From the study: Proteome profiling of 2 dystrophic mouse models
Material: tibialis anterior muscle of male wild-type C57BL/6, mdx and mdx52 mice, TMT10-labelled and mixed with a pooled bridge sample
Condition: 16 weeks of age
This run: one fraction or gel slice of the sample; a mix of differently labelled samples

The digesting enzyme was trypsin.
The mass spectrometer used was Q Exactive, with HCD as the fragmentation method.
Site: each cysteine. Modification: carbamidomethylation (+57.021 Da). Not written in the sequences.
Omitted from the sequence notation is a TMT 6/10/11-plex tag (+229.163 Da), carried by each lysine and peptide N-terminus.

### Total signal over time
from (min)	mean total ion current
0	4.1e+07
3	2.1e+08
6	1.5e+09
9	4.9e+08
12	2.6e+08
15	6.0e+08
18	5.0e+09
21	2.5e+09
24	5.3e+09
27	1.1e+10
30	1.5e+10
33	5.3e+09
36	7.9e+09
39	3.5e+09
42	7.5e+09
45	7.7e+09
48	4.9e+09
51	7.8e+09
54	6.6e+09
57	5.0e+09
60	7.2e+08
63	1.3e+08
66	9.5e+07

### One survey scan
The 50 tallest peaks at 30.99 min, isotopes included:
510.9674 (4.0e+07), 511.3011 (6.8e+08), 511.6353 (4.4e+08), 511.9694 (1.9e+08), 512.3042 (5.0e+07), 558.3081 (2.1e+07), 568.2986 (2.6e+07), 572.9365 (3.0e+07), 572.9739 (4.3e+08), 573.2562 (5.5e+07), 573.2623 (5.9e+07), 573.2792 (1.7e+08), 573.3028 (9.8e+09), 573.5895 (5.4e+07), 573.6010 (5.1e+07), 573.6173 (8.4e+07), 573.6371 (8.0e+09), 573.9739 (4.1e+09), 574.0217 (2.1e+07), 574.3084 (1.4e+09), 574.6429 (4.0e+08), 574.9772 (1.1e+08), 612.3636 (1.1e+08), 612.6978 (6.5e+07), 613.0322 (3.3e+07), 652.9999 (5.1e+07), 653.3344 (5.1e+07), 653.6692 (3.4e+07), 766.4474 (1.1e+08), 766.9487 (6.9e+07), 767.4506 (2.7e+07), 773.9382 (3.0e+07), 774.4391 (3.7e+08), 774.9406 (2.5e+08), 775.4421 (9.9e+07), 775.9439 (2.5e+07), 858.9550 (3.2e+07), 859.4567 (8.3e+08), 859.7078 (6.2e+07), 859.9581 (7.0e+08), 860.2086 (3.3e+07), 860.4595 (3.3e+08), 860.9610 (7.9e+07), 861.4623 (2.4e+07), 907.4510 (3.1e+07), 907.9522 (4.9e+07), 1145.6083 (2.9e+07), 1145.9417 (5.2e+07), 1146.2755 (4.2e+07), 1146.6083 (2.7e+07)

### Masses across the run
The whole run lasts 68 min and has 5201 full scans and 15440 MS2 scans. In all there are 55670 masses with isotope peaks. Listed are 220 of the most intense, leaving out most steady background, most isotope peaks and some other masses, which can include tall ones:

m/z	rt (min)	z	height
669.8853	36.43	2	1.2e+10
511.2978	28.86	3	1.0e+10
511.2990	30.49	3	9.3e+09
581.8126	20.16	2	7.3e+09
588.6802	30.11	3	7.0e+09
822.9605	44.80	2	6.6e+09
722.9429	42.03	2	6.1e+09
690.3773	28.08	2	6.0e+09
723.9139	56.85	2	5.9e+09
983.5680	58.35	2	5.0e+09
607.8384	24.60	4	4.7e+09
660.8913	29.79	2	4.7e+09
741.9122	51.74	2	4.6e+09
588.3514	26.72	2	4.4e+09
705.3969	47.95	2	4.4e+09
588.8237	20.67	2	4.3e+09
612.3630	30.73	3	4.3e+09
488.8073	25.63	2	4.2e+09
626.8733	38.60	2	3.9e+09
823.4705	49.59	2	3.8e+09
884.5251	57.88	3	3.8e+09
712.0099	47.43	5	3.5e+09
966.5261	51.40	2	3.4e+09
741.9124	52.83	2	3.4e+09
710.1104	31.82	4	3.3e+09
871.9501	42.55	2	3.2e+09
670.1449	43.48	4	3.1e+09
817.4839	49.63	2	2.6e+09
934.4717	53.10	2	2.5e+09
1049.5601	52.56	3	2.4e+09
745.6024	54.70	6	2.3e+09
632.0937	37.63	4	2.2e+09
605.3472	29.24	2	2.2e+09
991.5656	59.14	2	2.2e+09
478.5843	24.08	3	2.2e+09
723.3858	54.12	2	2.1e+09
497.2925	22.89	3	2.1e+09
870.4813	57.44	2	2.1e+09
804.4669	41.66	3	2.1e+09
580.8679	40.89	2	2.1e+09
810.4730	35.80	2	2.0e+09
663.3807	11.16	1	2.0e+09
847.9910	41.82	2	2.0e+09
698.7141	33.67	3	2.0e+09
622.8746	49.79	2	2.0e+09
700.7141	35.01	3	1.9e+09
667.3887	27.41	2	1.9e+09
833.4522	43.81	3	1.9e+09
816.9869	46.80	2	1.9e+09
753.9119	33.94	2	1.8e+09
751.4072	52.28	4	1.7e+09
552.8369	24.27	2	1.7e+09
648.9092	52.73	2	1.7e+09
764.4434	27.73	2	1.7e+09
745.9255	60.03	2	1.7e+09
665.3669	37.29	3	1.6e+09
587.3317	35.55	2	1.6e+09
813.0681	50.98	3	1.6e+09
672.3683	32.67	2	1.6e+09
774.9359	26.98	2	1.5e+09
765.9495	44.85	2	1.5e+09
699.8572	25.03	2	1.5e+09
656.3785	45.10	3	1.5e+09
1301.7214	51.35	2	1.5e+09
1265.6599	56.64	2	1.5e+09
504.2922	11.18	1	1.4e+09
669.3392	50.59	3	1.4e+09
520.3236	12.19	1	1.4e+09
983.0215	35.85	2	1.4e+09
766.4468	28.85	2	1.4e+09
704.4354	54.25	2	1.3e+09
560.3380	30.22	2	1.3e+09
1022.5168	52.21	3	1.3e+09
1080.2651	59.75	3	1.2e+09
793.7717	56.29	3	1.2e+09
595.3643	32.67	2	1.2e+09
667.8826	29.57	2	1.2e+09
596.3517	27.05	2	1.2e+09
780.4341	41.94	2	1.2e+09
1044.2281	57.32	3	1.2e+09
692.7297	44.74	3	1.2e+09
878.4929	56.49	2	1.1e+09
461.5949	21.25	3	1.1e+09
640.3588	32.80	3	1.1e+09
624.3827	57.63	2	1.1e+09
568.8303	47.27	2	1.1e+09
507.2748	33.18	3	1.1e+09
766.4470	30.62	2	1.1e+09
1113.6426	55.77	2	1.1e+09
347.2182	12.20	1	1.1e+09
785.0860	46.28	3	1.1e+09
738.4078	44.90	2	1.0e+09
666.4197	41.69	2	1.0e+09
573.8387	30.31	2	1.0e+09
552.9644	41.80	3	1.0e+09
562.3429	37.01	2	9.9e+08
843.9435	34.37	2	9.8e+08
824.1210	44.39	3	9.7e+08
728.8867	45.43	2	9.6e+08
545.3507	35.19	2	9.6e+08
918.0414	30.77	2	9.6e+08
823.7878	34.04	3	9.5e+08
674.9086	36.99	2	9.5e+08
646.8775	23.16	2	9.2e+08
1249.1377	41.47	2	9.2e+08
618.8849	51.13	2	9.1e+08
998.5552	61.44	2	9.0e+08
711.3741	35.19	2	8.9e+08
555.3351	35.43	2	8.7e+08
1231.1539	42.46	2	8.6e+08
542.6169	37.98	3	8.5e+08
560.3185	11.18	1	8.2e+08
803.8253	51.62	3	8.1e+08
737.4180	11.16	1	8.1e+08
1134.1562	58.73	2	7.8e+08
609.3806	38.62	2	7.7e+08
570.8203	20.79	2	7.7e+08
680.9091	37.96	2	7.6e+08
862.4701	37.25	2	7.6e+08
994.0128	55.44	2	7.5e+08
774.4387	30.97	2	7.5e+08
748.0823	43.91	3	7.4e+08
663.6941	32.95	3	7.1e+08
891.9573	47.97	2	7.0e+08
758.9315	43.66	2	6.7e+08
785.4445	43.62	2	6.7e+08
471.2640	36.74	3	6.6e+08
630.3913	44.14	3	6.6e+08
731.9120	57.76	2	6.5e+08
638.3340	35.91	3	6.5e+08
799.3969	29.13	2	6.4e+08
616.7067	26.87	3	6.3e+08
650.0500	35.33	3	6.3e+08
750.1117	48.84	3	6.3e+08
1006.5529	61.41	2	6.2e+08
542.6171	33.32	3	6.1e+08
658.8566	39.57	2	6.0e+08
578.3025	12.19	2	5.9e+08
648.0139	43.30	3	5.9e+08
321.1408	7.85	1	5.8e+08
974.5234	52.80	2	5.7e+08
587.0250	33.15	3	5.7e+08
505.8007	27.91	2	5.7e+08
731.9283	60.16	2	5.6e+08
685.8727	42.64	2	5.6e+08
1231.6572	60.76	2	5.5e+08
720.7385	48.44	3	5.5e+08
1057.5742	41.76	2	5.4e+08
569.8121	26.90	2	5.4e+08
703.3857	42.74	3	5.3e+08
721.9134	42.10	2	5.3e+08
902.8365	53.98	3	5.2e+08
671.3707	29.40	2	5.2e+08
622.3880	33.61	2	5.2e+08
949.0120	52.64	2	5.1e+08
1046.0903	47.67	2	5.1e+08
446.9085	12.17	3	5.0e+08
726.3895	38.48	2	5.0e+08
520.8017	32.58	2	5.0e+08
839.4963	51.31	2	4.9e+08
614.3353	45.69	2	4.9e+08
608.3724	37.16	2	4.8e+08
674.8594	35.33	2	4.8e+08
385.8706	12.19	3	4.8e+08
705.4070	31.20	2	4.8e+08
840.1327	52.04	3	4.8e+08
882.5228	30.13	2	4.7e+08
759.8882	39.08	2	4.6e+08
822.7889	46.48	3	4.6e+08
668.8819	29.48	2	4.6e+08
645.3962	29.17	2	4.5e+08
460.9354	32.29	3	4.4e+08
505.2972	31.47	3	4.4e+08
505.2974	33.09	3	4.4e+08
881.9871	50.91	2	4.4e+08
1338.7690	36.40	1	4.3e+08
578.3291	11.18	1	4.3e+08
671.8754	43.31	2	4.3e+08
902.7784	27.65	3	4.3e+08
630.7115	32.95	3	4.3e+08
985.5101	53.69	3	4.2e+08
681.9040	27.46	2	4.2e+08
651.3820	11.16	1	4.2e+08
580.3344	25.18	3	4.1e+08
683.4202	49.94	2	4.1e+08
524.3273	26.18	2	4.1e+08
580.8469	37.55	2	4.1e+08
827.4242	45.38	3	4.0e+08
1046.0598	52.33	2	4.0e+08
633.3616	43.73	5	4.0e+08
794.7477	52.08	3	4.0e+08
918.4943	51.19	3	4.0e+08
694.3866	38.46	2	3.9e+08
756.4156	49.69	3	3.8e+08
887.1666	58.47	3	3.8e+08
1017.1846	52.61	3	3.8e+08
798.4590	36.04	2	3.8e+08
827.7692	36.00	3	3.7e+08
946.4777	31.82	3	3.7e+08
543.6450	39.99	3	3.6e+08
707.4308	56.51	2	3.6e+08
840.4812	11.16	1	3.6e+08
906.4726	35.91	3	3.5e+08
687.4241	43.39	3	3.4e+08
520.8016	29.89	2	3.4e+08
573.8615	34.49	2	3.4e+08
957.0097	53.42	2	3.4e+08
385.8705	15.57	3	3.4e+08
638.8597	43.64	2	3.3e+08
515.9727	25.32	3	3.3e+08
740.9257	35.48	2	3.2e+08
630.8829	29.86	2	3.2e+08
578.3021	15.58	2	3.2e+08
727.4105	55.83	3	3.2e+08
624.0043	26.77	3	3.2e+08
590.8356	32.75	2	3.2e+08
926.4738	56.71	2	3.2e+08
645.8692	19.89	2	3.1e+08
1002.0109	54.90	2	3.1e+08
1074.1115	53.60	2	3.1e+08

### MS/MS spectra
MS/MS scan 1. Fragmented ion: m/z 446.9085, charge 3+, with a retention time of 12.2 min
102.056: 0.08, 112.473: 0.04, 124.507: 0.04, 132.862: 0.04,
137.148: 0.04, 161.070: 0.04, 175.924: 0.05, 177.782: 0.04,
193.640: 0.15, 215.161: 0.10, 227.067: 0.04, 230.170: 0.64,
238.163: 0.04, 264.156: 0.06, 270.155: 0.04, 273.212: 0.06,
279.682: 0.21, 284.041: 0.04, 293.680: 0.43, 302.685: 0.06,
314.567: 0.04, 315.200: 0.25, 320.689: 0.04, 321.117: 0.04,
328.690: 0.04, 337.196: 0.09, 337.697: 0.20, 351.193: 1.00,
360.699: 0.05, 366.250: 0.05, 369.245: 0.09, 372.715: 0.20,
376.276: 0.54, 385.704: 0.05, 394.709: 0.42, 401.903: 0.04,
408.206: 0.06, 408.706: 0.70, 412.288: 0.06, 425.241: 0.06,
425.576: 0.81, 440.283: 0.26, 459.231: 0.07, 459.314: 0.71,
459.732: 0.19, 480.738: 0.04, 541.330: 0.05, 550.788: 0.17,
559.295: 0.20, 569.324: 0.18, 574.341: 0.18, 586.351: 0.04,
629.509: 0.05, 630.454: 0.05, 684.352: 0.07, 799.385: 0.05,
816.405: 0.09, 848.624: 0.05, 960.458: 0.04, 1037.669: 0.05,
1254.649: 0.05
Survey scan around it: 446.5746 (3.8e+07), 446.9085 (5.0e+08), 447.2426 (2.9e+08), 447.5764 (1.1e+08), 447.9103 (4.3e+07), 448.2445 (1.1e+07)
Peptide call: RAEDDM[+15.9949]K, strong, 95%
Protein: Troponin T, fast skeletal muscle (Tnnt3, Q9QZ47)
Ion assignments: {"y1": 376.276, "b1²⁺": 193.640, "b3": 586.351, "b3²⁺": 293.680, "b4²⁺": 351.193, "b5": 816.405, "b5²⁺": 408.706, "y2-CH4SO": 459.314, "y3-CH4SO": 574.341, "b2-NH3": 440.283, "b3-NH3": 569.324, "b4-NH3": 684.352, "b5-NH3": 799.385, "prec-CH4SO³⁺": 425.576, "immonium E": 102.056, "intact tag": 230.170}

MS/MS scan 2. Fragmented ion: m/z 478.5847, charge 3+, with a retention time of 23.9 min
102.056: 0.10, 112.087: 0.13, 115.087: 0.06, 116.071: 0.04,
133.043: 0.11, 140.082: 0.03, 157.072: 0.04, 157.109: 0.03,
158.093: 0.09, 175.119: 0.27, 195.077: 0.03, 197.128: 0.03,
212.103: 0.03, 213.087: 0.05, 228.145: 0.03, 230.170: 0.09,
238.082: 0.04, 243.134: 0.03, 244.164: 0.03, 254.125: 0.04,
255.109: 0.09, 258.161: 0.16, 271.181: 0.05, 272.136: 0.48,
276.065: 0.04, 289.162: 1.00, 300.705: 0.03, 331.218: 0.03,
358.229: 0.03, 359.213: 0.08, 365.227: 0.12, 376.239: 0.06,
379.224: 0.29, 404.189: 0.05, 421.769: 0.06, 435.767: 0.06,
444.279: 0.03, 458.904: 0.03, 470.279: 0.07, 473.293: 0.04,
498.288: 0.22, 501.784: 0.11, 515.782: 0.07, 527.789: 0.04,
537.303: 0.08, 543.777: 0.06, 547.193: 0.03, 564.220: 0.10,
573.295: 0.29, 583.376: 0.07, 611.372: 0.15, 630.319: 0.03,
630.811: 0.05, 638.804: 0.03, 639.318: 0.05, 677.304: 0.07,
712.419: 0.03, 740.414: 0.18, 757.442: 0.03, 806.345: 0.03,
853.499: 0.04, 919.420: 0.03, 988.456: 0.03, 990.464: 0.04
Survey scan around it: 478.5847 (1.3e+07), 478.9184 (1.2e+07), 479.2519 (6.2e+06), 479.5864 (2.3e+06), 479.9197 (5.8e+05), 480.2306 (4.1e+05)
Peptide call: ERLELCDNR, very strong, 99%
Protein: Cytochrome b-c1 complex subunit 6, mitochondrial (Uqcrh, P99028)
Ion assignments: {"y1": 175.119, "y2": 289.162, "y3": 404.189, "y4": 564.220, "y5": 677.304, "y6": 806.345, "b1": 359.213, "b2²⁺": 258.161, "b4": 757.442, "b4²⁺": 379.224, "b5²⁺": 435.767, "b6²⁺": 515.782, "b7²⁺": 573.295, "b8²⁺": 630.319, "y1-H2O": 157.109, "y1-NH3": 158.093, "y2-NH3": 272.136, "y4-NH3": 547.193, "b2-NH3": 498.288, "b3-NH3": 611.372, "b4-NH3": 740.414, "b5-NH3": 853.499, "a1": 331.218, "int LE": 243.134, "int CD": 276.065, "immonium E": 102.056, "immonium R-NH3": 112.087, "immonium C(cam)": 133.043, "intact tag": 230.170}

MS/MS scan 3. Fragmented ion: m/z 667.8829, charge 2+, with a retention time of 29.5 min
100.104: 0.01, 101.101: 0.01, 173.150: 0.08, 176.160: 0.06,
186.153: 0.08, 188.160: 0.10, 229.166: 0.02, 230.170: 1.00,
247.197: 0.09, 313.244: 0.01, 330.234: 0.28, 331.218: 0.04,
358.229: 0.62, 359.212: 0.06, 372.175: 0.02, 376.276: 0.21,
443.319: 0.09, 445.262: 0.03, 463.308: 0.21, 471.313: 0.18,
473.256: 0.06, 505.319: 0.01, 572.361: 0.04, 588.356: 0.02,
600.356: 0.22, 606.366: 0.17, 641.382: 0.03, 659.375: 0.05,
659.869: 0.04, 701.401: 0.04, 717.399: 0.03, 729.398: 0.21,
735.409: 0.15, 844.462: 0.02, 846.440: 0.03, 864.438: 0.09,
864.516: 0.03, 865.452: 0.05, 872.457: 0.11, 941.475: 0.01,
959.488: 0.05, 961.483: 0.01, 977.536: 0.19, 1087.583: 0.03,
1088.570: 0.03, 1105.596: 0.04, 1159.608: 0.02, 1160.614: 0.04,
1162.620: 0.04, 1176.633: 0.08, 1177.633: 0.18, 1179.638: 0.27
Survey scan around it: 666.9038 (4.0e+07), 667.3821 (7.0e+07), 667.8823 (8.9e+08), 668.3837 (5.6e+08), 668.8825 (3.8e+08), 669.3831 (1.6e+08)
Peptide call: QLEEETK, strong, 90%
Protein: Myosin-8 (Myh8, P13542) (or a close relative)
Ion assignments: {"y1": 376.276, "y3": 606.366, "y4": 735.409, "y6": 977.536, "b1": 358.229, "b2": 471.313, "b3": 600.356, "b4": 729.398, "b6": 959.488, "y3-H2O": 588.356, "y4-H2O": 717.399, "y5-H2O": 846.440, "b6-H2O": 941.475, "a1": 330.234, "a2": 443.319, "a3": 572.361, "a4": 701.401, "prec-NH3²⁺": 659.375, "int LEE": 372.175, "intact tag": 230.170}

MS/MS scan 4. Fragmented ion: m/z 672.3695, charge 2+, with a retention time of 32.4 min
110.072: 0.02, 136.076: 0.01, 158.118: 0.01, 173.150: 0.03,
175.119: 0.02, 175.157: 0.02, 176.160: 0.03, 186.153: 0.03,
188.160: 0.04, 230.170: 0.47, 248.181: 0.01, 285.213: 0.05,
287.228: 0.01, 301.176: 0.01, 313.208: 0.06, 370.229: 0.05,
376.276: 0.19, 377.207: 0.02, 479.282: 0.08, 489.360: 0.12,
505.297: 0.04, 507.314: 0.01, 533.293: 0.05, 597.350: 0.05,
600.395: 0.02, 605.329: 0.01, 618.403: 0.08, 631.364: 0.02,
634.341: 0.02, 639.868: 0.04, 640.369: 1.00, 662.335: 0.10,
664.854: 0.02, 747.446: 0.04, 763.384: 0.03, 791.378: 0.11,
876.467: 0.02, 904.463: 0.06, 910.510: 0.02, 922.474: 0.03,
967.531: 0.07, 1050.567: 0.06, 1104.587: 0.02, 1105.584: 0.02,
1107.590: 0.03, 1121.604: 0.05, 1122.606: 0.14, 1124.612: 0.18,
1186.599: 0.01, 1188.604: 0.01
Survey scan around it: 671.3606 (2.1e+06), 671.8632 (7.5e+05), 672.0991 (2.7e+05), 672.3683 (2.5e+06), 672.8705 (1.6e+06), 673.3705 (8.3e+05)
Peptide call: M[+15.9949]GYEELK, very strong, 99%
Protein: Nebulin (Neb, A0A571BF58)
Ion assignments: {"y1": 376.276, "y2": 489.360, "y3": 618.403, "y4": 747.446, "y5": 910.510, "y6": 967.531, "b1": 377.207, "y3-H2O": 600.395, "b2-CH4SO": 370.229, "b3-CH4SO": 533.293, "b4-CH4SO": 662.335, "b5-CH4SO": 791.378, "b6-CH4SO": 904.463, "prec-CH4SO²⁺": 640.369, "immonium Y": 136.076, "intact tag": 230.170}

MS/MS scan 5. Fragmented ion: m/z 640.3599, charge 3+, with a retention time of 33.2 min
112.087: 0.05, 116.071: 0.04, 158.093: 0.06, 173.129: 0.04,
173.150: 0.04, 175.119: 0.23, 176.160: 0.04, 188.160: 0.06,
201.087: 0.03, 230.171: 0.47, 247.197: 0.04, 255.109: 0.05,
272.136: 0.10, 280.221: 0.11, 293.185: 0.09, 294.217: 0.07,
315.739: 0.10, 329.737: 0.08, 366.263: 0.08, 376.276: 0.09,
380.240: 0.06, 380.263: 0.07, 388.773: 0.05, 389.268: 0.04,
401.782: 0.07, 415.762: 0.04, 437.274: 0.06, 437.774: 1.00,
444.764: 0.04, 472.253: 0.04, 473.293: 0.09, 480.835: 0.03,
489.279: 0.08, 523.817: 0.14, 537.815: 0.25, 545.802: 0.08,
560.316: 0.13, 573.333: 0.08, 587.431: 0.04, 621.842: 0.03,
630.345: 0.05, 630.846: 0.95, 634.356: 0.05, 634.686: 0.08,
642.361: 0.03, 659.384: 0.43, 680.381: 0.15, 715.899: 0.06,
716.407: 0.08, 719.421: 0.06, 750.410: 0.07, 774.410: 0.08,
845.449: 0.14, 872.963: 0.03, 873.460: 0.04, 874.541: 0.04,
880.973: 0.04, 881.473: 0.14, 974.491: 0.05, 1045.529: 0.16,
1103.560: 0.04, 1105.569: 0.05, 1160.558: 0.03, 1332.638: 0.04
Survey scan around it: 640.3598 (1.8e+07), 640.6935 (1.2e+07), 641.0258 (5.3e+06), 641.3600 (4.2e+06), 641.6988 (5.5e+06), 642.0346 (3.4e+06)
Peptide call: KATDAEADVASLNR, very strong, 99%
Protein: Tropomyosin alpha-1 chain (Tpm1, P58771) (or a close relative)
Ion assignments: {"y1": 175.119, "y4": 489.279, "y5": 560.316, "y6": 659.384, "y7": 774.410, "y8": 845.449, "y9": 974.491, "y10": 1045.529, "y11": 1160.558, "y13": 1332.638, "b1": 587.431, "b1²⁺": 294.217, "b2²⁺": 329.737, "b3²⁺": 380.263, "b4": 874.541, "b4²⁺": 437.774, "b5²⁺": 473.293, "b6²⁺": 537.815, "b7²⁺": 573.333, "b8²⁺": 630.846, "b9²⁺": 680.381, "b10²⁺": 715.899, "y1-NH3": 158.093, "y2-NH3": 272.136, "y4-NH3": 472.253, "y6-NH3": 642.361, "b8-H2O²⁺": 621.842, "b11-H2O²⁺": 750.410, "prec-H2O³⁺": 634.356, "prec-NH3³⁺": 634.686, "int AE": 201.087, "immonium R-NH3": 112.087, "intact tag": 230.171, "b10²⁺ 13C": 716.407}

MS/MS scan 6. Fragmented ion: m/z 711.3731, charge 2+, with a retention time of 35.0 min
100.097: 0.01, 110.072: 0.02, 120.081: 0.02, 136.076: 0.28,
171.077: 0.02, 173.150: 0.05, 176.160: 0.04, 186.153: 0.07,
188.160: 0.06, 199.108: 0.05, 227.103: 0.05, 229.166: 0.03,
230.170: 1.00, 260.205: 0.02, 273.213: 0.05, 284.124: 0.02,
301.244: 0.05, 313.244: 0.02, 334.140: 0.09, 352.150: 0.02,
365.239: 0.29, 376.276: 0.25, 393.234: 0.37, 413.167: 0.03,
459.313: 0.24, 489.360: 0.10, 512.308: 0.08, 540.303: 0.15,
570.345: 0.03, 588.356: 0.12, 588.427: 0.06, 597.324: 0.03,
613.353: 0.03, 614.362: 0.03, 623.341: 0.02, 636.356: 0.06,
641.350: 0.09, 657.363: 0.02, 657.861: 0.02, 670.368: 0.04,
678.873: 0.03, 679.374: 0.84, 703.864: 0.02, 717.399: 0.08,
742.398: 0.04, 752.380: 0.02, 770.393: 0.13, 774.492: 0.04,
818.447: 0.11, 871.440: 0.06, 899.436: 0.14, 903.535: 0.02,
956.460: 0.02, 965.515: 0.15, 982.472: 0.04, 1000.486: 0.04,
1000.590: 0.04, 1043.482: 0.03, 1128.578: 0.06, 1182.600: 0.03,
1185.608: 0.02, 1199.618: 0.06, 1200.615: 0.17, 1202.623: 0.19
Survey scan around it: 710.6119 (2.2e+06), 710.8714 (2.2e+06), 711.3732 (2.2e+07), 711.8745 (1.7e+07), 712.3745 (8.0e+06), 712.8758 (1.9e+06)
Peptide call: YFTEEM[+15.9949]K, very strong, 99%
Protein: Myomesin 2 (Myom2, Q14BI5)
Ion assignments: {"y1": 376.276, "b1": 393.234, "b2": 540.303, "b3": 641.350, "b4": 770.393, "b5": 899.436, "y2-CH4SO": 459.313, "y3-CH4SO": 588.356, "y4-CH4SO": 717.399, "y5-CH4SO": 818.447, "y6-CH4SO": 965.515, "b3-H2O": 623.341, "b4-H2O": 752.380, "b6-CH4SO": 982.472, "a1": 365.239, "a2": 512.308, "a3": 613.353, "a4": 742.398, "a5": 871.440, "prec-CH4SO²⁺": 679.374, "immonium F": 120.081, "immonium Y": 136.076, "intact tag": 230.170}

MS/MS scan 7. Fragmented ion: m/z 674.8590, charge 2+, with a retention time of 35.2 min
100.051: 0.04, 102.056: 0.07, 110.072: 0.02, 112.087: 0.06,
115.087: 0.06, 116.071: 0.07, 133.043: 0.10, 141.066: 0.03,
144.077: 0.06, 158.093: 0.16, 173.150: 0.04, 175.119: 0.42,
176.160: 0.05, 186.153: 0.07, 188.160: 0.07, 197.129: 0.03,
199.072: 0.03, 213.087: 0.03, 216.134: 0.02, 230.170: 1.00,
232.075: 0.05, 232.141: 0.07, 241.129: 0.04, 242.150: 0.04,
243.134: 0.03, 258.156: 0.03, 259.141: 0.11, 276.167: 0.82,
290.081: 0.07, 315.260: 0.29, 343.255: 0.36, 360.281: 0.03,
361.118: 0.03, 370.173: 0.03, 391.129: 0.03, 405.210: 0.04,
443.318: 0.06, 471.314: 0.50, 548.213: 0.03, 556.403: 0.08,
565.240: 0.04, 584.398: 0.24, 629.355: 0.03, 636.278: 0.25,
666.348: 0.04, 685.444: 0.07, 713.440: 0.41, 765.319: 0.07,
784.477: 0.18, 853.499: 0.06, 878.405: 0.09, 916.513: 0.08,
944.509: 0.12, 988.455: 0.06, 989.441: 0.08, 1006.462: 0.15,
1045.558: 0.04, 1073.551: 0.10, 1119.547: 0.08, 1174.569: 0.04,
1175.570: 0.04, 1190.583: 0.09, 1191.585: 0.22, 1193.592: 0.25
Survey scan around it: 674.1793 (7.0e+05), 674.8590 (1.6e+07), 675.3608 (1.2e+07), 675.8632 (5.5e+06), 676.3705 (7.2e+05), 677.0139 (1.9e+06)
Peptide call: LQLEACETR, very strong, 99%
Protein: Plectin (Plec, Q9QXS1)
Ion assignments: {"y1": 175.119, "y2": 276.167, "y3": 405.210, "y4": 565.240, "y5": 636.278, "y6": 765.319, "y7": 878.405, "y8": 1006.462, "b1": 343.255, "b2": 471.314, "b3": 584.398, "b4": 713.440, "b5": 784.477, "b6": 944.509, "b7": 1073.551, "y1-NH3": 158.093, "y2-H2O": 258.156, "y2-NH3": 259.141, "y4-NH3": 548.213, "y8-H2O": 988.455, "y8-NH3": 989.441, "a1": 315.260, "a2": 443.318, "a3": 556.403, "a4": 685.444, "a6": 916.513, "a7": 1045.558, "prec-NH3²⁺": 666.348, "int AC": 232.075, "int QL": 242.150, "int LE": 243.134, "int CE": 290.081, "int EAC": 361.118, "int CET": 391.129, "immonium E": 102.056, "immonium R-NH3": 112.087, "immonium C(cam)": 133.043, "intact tag": 230.170}

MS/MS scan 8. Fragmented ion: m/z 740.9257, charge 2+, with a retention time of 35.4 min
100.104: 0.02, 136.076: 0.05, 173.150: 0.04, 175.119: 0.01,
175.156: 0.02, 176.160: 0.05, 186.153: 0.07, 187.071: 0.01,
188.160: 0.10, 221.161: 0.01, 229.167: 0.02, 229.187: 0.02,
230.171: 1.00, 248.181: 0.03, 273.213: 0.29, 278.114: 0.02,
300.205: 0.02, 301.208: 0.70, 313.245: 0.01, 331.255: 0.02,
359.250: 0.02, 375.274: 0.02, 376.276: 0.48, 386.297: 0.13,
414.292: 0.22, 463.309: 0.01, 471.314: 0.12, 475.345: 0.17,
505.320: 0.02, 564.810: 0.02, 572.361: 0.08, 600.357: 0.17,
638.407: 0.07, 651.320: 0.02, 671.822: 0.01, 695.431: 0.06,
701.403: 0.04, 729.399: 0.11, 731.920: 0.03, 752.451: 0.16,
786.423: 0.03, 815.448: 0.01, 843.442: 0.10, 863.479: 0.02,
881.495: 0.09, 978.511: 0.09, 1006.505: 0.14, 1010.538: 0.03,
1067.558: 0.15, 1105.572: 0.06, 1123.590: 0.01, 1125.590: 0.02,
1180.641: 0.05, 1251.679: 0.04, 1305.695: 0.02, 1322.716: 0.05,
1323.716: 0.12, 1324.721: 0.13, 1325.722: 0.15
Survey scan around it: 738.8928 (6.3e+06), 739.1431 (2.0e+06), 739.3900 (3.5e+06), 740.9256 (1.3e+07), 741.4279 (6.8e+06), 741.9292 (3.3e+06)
Peptide call: AIGEEGGYVK, very strong, 99%
Protein: Titin (Ttn, A2ASS6)
Ion assignments: {"y1": 376.276, "y2": 475.345, "y3": 638.407, "y4": 695.431, "y5": 752.451, "y6": 881.495, "y7": 1010.538, "y8": 1067.558, "y9": 1180.641, "b1": 301.208, "b2": 414.292, "b3": 471.314, "b4": 600.357, "b5": 729.399, "b6": 786.423, "b7": 843.442, "b8": 1006.505, "b9": 1105.572, "y1-NH3": 359.250, "y6-H2O": 863.479, "a1": 273.213, "a2": 386.297, "a4": 572.361, "a5": 701.403, "a7": 815.448, "a8": 978.511, "prec-H2O²⁺": 731.920, "int GE": 187.071, "int GGY": 278.114, "immonium Y": 136.076, "intact tag": 230.171}

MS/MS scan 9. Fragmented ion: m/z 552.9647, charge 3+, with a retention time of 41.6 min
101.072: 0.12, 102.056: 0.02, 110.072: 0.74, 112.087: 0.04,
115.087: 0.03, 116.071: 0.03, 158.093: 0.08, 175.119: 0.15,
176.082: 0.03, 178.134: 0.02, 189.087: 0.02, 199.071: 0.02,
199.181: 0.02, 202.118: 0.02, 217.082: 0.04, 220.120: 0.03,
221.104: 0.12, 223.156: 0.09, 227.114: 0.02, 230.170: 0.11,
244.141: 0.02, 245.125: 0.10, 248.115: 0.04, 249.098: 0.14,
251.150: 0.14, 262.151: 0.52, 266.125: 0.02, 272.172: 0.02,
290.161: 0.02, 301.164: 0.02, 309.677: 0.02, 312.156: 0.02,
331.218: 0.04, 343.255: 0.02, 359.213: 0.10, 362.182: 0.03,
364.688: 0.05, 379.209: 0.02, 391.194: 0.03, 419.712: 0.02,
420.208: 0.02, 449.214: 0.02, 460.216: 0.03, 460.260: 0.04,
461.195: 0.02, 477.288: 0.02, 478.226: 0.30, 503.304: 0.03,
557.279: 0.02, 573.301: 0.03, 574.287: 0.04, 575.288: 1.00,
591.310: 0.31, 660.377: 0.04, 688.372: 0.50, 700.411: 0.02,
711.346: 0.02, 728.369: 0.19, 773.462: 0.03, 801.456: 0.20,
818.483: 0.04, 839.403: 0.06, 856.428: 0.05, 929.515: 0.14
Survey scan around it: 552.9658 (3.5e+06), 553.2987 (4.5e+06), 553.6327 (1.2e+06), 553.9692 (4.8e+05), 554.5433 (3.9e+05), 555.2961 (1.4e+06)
Peptide call: ETDLLQHLSESR, very strong, 99%
Protein: Carnitine O-palmitoyltransferase 1, muscle isoform (Cpt1b, Q924X2)
Ion assignments: {"y1": 175.119, "y2": 262.151, "y3": 391.194, "y4": 478.226, "y5": 591.310, "y6": 728.369, "y6²⁺": 364.688, "y7": 856.428, "b1": 359.213, "b2": 460.260, "b3": 575.288, "b4": 688.372, "b5": 801.456, "b6": 929.515, "y1-NH3": 158.093, "y2-H2O": 244.141, "y2-NH3": 245.125, "y4-H2O": 460.216, "y4-NH3": 461.195, "y5-H2O": 573.301, "y5-NH3": 574.287, "y6-NH3": 711.346, "y7-NH3": 839.403, "y7-H2O²⁺": 419.712, "y7-NH3²⁺": 420.208, "b3-H2O": 557.279, "a1": 331.218, "a4": 660.377, "a5": 773.462, "int TD-CO": 189.087, "int TD-H2O": 199.071, "int TD": 217.082, "int HL-CO": 223.156, "int HL": 251.150, "int QH": 266.125, "int LQH": 379.209, "immonium Q": 101.072, "immonium E": 102.056, "immonium H": 110.072, "immonium R-NH3": 112.087, "intact tag": 230.170}

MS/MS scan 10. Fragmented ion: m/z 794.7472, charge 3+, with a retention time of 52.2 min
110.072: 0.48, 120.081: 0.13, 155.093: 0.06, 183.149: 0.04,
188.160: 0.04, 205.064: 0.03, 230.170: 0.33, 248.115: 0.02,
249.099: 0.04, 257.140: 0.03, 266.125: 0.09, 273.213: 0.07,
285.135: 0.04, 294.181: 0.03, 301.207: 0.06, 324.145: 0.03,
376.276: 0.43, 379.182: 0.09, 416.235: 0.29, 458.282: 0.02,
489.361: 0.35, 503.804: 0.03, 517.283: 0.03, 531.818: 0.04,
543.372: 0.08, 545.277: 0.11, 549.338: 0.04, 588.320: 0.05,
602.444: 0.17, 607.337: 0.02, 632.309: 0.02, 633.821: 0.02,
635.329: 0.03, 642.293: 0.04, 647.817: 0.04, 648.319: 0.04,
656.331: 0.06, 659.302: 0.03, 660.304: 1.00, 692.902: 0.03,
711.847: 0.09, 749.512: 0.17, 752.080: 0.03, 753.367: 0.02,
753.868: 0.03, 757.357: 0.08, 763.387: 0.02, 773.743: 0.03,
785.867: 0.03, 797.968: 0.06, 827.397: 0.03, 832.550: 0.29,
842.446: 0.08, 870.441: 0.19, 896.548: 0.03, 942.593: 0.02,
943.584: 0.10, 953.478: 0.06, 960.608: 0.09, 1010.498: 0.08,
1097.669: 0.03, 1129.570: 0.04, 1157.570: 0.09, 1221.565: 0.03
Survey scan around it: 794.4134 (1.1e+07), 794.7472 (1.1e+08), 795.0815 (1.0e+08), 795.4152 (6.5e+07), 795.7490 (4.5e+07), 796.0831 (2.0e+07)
Peptide call: ADEDPIM[+15.9949]GFHQM[+15.9949]FLLK, very strong, 99%
Protein: Nuclear transport factor 2 (Nutf2, P61971)
Ion assignments: {"y1": 376.276, "y2": 489.361, "y3": 602.444, "y4": 749.512, "y5": 896.548, "b1": 301.207, "b2": 416.235, "b3": 545.277, "b4": 660.304, "b5": 757.357, "b6": 870.441, "b9": 1221.565, "y5-CH4SO": 832.550, "y6-CH4SO": 960.608, "y7-CH4SO": 1097.669, "b4-H2O": 642.293, "b7-CH4SO": 953.478, "b8-CH4SO": 1010.498, "b9-CH4SO": 1157.570, "a1": 273.213, "a3": 517.283, "a4": 632.309, "a6": 842.446, "int M[+15.9949]G": 205.064, "int FH-CO": 257.140, "int HQ": 266.125, "int FH": 285.135, "immonium H": 110.072, "immonium F": 120.081, "intact tag": 230.170}

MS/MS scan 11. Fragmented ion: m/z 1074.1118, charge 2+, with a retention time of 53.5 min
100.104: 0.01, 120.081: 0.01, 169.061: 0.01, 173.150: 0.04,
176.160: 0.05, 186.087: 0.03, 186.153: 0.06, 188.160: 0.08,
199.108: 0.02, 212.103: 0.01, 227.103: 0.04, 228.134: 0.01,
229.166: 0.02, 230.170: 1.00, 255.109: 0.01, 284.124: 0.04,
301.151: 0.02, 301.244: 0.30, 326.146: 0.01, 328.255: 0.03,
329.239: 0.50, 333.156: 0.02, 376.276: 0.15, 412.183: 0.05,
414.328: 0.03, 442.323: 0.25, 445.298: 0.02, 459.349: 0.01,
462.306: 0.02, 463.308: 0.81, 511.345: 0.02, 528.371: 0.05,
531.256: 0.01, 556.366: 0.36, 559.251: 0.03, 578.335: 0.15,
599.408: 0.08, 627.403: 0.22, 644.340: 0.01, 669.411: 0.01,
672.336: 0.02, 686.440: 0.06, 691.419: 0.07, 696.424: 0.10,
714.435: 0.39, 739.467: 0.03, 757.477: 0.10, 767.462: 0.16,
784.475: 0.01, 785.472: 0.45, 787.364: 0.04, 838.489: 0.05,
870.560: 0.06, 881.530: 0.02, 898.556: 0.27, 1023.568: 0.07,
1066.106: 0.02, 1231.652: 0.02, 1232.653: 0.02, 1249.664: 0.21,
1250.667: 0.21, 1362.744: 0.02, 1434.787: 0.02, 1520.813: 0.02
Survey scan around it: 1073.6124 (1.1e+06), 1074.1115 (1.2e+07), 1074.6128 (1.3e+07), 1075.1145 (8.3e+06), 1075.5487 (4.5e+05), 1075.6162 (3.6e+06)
Peptide call: VLNASAIPEGQFIDSK, very strong, 99%
Protein: Myosin-4 (Myh4, Q5SX39) (or a close relative)
Ion assignments: {"y1": 376.276, "y2": 463.308, "y3": 578.335, "y4": 691.419, "y5": 838.489, "y7": 1023.568, "y9": 1249.664, "y10": 1362.744, "y12": 1520.813, "b1": 329.239, "b2": 442.323, "b3": 556.366, "b4": 627.403, "b5": 714.435, "b6": 785.472, "b7": 898.556, "y2-H2O": 445.298, "y9-H2O": 1231.652, "b5-H2O": 696.424, "b6-H2O": 767.462, "b7-NH3": 881.530, "a1": 301.244, "a2": 414.328, "a3": 528.371, "a4": 599.408, "a5": 686.440, "a6": 757.477, "a7": 870.560, "int NA": 186.087, "int PE-CO": 199.108, "int PE": 227.103, "int LN": 228.134, "int PEG": 284.124, "int GQF": 333.156, "int PEGQ": 412.183, "int PEGQF": 559.251, "int PEGQFI": 672.336, "immonium F": 120.081, "intact tag": 230.170, "y9-H2O 13C": 1232.653, "y9 13C": 1250.667}

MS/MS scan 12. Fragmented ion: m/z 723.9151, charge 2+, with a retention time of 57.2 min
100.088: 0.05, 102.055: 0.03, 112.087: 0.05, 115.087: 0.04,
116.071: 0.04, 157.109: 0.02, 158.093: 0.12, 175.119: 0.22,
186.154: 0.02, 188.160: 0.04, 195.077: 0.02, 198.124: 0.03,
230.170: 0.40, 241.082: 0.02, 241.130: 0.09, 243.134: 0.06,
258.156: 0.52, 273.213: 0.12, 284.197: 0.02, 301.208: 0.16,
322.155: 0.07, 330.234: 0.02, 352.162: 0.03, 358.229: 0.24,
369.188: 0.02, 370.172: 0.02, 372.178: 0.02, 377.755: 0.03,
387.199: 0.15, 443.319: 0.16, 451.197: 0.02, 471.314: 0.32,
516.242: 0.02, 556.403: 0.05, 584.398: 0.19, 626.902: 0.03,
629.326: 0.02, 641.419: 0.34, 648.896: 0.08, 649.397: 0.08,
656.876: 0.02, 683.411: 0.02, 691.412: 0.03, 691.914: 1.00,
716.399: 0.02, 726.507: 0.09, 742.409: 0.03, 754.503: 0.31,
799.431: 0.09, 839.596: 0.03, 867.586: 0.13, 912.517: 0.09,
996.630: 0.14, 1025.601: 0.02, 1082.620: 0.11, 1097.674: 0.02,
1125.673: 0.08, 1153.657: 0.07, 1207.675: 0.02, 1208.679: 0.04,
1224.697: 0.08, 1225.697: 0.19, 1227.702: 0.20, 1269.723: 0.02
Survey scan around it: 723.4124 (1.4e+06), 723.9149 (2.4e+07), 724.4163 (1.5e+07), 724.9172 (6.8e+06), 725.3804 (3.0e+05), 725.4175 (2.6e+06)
Peptide call: AGLLGLLEEM[+15.9949]R, very strong, 99%
Protein: Myosin-1 (Myh1, Q5SX40) (or a close relative)
Ion assignments: {"y1": 175.119, "y2": 322.155, "y3": 451.197, "b1": 301.208, "b2": 358.229, "b3": 471.314, "b4": 584.398, "b5": 641.419, "b6": 754.503, "b7": 867.586, "b8": 996.630, "b9": 1125.673, "y1-H2O": 157.109, "y1-NH3": 158.093, "y2-CH4SO": 258.156, "y3-CH4SO": 387.199, "y4-CH4SO": 516.242, "y5-CH4SO": 629.326, "y6-CH4SO": 742.409, "y7-CH4SO": 799.431, "y8-CH4SO": 912.517, "y9-CH4SO": 1025.601, "y10-CH4SO": 1082.620, "a1": 273.213, "a2": 330.234, "a3": 443.319, "a4": 556.403, "a6": 726.507, "a7": 839.596, "a9": 1097.674, "prec-CH4SO²⁺": 691.914, "int GLL": 284.197, "int LEE": 372.178, "immonium E": 102.055, "immonium R-NH3": 112.087, "intact tag": 230.170}

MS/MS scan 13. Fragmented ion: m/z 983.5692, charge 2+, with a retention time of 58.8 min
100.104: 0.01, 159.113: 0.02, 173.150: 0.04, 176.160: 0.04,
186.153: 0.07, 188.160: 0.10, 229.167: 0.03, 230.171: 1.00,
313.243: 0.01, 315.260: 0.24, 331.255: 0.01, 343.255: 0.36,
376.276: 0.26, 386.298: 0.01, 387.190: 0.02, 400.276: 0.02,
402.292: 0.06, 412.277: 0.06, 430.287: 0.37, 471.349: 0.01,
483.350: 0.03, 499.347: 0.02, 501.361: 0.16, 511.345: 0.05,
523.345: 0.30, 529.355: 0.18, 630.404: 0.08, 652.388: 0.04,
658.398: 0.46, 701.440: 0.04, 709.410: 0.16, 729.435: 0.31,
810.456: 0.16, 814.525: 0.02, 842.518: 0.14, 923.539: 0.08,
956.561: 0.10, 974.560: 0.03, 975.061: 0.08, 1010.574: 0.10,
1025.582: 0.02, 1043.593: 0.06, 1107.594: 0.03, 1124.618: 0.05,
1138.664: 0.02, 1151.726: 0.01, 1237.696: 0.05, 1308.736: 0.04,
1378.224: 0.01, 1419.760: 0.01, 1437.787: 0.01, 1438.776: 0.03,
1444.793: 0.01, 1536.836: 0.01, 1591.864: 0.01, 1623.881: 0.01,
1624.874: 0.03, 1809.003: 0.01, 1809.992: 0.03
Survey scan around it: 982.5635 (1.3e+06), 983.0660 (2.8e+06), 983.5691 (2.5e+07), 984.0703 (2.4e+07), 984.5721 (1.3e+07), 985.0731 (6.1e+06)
Peptide call: LSVEALNSLTGEFK, very strong, 99%
Protein: Creatine kinase M-type (Ckm, P07310)
Ion assignments: {"y1": 376.276, "y2": 523.345, "y3": 652.388, "y4": 709.410, "y5": 810.456, "y6": 923.539, "y7": 1010.574, "y8": 1124.618, "y9": 1237.696, "y10": 1308.736, "y11": 1437.787, "y12": 1536.836, "y13": 1623.881, "b1": 343.255, "b2": 430.287, "b3": 529.355, "b4": 658.398, "b5": 729.435, "b6": 842.518, "b7": 956.561, "b8": 1043.593, "y8-NH3": 1107.594, "y11-H2O": 1419.760, "b2-H2O": 412.277, "b3-H2O": 511.345, "b8-H2O": 1025.582, "b9-H2O": 1138.664, "a1": 315.260, "a2": 402.292, "a3": 501.361, "a4": 630.404, "a5": 701.440, "a6": 814.525, "prec-H2O²⁺": 974.560, "prec-NH3²⁺": 975.061, "int SVEA": 387.190, "intact tag": 230.171}

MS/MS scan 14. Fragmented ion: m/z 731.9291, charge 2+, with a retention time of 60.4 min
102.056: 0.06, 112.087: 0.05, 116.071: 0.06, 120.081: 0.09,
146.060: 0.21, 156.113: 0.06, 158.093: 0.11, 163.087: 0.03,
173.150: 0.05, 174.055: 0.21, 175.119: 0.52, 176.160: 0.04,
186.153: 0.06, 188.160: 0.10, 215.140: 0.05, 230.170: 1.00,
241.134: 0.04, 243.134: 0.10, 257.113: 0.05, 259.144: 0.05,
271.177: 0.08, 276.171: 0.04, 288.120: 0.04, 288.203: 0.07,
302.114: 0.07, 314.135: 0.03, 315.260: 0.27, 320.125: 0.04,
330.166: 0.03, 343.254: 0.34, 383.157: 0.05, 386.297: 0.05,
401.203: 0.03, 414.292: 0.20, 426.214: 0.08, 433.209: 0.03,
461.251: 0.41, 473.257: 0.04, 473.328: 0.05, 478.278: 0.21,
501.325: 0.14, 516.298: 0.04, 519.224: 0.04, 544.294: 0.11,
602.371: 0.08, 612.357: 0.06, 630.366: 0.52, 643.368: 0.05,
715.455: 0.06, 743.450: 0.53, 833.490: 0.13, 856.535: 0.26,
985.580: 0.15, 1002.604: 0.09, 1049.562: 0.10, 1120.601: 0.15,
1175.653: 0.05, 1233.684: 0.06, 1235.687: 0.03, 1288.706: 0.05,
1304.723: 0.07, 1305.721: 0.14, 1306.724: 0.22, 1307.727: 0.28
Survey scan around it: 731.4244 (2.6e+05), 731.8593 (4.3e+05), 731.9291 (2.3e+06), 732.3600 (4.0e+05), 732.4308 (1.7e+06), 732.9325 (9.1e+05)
Peptide call: LASELLEW[+3.9949]IR, strong, 90%
Protein: Alpha-actinin-3 (Actn3, O88990) (or a close relative)
Ion assignments: {"y1": 175.119, "y2": 288.203, "y3": 478.278, "y6": 833.490, "y8": 1049.562, "y9": 1120.601, "b1": 343.254, "b2": 414.292, "b3": 501.325, "b4": 630.366, "b5": 743.450, "b6": 856.535, "b7": 985.580, "b8": 1175.653, "y1-NH3": 158.093, "y2-NH3": 271.177, "y3-NH3": 461.251, "y7-NH3²⁺": 473.257, "b4-H2O": 612.357, "a1": 315.260, "a2": 386.297, "a3": 473.328, "a4": 602.371, "a5": 715.455, "int EL-CO": 215.140, "int EL": 243.134, "int ASE": 288.120, "int EW[+3.9949]-H2O": 302.114, "int EW[+3.9949]": 320.125, "int SEL": 330.166, "int ASEL": 401.203, "int LEW[+3.9949]": 433.209, "immonium E": 102.056, "immonium R-NH3": 112.087, "intact tag": 230.170}

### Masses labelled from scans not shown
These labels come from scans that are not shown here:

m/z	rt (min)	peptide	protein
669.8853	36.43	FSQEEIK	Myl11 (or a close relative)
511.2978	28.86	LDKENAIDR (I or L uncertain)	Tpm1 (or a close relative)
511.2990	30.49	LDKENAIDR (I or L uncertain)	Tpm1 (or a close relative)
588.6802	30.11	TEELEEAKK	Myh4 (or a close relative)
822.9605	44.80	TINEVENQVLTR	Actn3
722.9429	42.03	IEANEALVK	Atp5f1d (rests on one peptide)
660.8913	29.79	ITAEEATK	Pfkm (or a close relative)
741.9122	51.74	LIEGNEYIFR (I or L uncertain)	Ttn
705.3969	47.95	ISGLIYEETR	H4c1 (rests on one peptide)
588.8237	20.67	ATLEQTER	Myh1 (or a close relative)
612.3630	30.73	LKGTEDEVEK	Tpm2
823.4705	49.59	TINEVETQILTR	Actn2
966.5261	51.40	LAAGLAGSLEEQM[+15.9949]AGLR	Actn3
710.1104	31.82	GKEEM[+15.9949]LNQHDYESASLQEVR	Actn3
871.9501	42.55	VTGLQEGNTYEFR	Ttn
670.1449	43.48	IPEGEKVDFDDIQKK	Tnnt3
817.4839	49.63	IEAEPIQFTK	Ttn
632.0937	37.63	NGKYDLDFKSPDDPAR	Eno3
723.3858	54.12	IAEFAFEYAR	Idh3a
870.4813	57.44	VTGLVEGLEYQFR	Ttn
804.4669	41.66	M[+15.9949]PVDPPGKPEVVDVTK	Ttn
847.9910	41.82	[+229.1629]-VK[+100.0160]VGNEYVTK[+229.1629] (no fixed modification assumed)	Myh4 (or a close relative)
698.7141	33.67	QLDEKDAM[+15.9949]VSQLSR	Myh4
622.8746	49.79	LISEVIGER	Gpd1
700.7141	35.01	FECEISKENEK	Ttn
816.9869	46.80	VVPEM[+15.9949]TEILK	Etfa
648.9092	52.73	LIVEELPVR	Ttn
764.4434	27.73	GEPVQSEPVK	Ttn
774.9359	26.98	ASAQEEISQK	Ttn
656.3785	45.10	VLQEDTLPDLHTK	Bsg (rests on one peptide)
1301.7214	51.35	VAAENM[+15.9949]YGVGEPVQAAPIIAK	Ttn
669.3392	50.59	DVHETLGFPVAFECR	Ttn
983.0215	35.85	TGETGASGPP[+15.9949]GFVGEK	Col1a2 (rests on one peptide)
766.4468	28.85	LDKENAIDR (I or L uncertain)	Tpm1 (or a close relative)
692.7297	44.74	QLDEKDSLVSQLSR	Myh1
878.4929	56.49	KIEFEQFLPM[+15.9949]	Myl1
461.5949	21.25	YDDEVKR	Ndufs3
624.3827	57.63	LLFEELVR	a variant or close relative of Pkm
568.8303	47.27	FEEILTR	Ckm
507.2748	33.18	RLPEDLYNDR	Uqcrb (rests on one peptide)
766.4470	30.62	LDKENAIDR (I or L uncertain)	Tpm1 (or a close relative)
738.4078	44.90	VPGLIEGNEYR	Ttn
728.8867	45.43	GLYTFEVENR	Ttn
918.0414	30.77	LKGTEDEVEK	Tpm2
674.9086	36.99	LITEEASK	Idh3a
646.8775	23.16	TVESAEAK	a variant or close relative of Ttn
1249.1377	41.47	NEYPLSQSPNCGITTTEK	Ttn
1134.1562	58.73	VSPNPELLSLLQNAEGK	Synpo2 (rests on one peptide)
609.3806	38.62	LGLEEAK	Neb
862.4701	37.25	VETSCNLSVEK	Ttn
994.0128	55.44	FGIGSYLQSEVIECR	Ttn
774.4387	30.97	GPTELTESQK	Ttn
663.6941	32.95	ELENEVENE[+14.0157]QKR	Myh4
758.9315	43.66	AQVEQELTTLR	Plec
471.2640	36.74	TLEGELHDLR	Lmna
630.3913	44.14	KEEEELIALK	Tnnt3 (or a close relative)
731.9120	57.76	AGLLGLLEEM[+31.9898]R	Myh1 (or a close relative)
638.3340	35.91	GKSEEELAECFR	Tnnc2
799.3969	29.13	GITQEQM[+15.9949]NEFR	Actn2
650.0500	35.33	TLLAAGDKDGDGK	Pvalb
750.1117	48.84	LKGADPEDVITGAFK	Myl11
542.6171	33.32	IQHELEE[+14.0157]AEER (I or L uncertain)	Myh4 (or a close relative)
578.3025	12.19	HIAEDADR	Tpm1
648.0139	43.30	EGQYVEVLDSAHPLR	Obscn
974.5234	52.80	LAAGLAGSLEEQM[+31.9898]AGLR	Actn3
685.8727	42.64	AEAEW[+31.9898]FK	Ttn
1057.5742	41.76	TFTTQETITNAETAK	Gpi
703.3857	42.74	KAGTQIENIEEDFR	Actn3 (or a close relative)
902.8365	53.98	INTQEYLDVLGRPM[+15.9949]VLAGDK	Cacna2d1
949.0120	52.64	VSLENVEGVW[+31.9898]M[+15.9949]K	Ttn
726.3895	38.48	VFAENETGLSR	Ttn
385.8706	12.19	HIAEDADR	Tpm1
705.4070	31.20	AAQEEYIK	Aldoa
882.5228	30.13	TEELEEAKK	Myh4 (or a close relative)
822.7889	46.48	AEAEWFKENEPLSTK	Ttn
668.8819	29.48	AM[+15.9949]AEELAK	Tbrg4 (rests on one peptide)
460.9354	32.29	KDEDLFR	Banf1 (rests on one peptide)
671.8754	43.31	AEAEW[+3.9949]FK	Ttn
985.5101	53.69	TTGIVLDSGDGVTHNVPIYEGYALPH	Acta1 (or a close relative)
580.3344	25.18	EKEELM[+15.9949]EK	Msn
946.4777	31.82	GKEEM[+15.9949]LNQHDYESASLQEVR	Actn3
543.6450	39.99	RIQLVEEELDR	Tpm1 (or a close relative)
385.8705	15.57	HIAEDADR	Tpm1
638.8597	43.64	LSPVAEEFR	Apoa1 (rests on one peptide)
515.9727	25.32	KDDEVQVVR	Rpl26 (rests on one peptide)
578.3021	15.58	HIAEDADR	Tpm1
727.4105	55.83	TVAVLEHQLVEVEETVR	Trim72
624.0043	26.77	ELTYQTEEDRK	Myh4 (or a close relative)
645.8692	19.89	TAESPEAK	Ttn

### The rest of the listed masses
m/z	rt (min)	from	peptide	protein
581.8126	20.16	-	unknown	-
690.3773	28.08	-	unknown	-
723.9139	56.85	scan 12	AGLLGLLEEM[+15.9949]R	Myh1 (or a close relative)
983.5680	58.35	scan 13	LSVEALNSLTGEFK	Ckm
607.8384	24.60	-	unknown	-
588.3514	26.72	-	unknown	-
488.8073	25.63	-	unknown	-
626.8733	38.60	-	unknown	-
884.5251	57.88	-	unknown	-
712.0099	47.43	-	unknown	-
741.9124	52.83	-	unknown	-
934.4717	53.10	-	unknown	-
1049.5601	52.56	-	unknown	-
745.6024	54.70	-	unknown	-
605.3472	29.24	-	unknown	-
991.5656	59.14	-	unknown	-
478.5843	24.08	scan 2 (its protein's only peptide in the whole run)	ERLELCDNR	Uqcrh (rests on one peptide)
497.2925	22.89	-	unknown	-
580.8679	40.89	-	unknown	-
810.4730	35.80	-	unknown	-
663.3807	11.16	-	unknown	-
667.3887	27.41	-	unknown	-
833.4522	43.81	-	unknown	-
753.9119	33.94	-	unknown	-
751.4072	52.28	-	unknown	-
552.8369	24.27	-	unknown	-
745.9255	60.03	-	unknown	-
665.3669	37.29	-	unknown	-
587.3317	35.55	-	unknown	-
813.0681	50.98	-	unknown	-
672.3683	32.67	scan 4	M[+15.9949]GYEELK	Neb
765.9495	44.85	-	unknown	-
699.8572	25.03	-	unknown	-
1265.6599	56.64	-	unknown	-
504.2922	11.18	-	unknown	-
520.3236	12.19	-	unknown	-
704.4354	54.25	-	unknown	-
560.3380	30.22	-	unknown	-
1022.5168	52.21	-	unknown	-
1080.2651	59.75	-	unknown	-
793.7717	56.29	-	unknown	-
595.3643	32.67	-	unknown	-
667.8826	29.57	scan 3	QLEEETK	Myh8 (or a close relative)
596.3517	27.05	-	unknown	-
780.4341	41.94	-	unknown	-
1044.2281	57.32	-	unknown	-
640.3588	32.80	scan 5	KATDAEADVASLNR	Tpm1 (or a close relative)
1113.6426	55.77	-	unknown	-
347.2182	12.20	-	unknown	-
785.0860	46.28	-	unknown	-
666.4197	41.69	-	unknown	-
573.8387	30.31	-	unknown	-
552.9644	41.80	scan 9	ETDLLQHLSESR	Cpt1b
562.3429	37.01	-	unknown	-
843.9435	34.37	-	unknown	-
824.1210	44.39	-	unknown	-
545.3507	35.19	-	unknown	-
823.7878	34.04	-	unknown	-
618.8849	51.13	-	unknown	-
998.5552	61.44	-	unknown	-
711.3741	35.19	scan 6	YFTEEM[+15.9949]K	Myom2
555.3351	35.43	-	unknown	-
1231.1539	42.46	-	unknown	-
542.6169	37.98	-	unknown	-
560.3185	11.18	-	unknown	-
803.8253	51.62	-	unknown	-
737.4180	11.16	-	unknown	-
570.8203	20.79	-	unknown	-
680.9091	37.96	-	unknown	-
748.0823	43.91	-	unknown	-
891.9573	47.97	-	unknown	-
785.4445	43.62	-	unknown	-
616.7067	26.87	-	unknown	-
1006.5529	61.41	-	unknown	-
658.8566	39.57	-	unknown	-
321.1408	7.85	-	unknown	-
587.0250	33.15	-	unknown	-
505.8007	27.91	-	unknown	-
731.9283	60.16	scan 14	LASELLEW[+3.9949]IR	Actn3 (or a close relative)
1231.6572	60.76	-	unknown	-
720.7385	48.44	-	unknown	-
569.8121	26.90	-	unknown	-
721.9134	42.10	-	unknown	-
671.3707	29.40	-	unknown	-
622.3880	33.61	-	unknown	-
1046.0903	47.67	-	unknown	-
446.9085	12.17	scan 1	RAEDDM[+15.9949]K	Tnnt3
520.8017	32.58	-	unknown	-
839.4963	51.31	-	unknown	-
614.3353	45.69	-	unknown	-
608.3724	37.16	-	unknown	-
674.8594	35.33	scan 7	LQLEACETR	Plec
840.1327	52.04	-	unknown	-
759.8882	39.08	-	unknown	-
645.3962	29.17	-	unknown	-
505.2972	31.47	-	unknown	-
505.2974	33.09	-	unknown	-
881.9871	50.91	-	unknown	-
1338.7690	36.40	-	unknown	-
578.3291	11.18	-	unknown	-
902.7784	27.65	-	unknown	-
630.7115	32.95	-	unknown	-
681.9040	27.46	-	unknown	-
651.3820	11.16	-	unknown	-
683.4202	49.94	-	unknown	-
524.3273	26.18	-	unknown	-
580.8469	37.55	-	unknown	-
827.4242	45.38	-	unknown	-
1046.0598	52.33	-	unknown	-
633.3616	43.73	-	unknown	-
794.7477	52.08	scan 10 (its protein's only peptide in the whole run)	ADEDPIM[+15.9949]GFHQM[+15.9949]FLLK	Nutf2 (rests on one peptide)
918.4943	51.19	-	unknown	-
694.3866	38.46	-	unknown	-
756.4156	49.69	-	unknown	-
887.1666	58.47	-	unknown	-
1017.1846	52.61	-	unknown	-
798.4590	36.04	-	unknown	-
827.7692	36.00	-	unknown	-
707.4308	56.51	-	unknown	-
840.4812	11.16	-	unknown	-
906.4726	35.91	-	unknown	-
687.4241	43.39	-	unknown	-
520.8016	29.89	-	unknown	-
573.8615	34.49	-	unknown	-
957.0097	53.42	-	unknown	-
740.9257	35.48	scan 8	AIGEEGGYVK	Ttn
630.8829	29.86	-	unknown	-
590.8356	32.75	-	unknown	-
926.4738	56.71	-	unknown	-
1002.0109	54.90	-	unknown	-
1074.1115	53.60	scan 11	VLNASAIPEGQFIDSK	Myh4 (or a close relative)

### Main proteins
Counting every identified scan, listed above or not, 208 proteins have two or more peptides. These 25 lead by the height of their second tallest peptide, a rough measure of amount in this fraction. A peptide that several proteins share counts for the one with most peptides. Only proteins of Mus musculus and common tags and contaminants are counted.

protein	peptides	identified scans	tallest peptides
Tropomyosin alpha-1 chain (Tpm1, P58771)	19	103	1.0e+10 9.8e+09 1.1e+09
Myosin-1 (Myh1, Q5SX40)	28	51	5.9e+09 4.3e+09 1.2e+09
Alpha-actinin-3 (Actn3, O88990)	19	36	6.6e+09 3.4e+09 3.3e+09
Titin (Ttn, A2ASS6)	216	321	4.6e+09 3.2e+09 2.6e+09
Myosin-4 (Myh4, Q5SX39)	91	174	7.0e+09 2.0e+09 2.0e+09
Creatine kinase M-type (Ckm, P07310)	12	21	5.0e+09 1.1e+09 2.0e+08
Isocitrate dehydrogenase [NAD] subunit alpha, mitochondrial (Idh3a, Q9D6R2)	3	4	2.1e+09 9.5e+08 4.3e+06
Nebulin (Neb, A0A571BF58)	47	64	1.6e+09 7.7e+08 1.4e+08
Troponin T, fast skeletal muscle (Tnnt3, Q9QZ47)	10	21	3.1e+09 6.6e+08 5.0e+08
Alpha-actinin-2 (Actn2, Q9JI91)	9	12	3.8e+09 6.4e+08 6.7e+07
Myosin regulatory light chain 11 (Myl11, P97457)	12	25	1.2e+10 6.3e+08 7.5e+07
Myosin light chain 1/3, skeletal muscle isoform (Myl1, P05977)	10	16	1.1e+09 6.0e+08 2.2e+08
Plectin (Plec, Q9QXS1)	18	18	6.7e+08 4.8e+08 1.1e+08
Actin, alpha skeletal muscle (Acta1, P68134) (or a close relative)	8	13	5.2e+08 4.2e+08 1.8e+08
Prelamin-A/C (Lmna, P48678)	6	8	6.6e+08 3.4e+08 9.9e+06
Tropomyosin beta chain (Tpm2, P58774)	9	28	9.6e+08 2.6e+08 2.2e+08
Beta-enolase (Eno3, P21550)	11	23	2.2e+09 2.6e+08 1.4e+08
Obscurin (Obscn, A2AAJ9)	15	18	5.9e+08 2.1e+08 2.0e+08
Sarcoplasmic/endoplasmic reticulum calcium ATPase 1 (Atp2a1, Q8R429)	20	29	2.0e+08 1.8e+08 1.3e+08
Fructose-bisphosphate aldolase A (Aldoa, P05064)	11	12	4.8e+08 1.0e+08 8.1e+07
Striated muscle-specific serine/threonine-protein kinase (Speg, Q62407)	6	6	1.1e+08 1.0e+08 3.2e+06
Thiosulfate sulfurtransferase (Tst, P52196)	2	2	1.1e+08 9.7e+07
Myosin-2 (Myh2, G3UW82)	6	8	1.1e+08 8.9e+07 8.0e+06
Glycogen phosphorylase, muscle form (Pygm, Q9WUB3)	17	20	1.1e+08 8.6e+07 3.1e+07
Myomesin-1 (Myom1, Q62234)	16	17	2.0e+08 8.0e+07 1.6e+07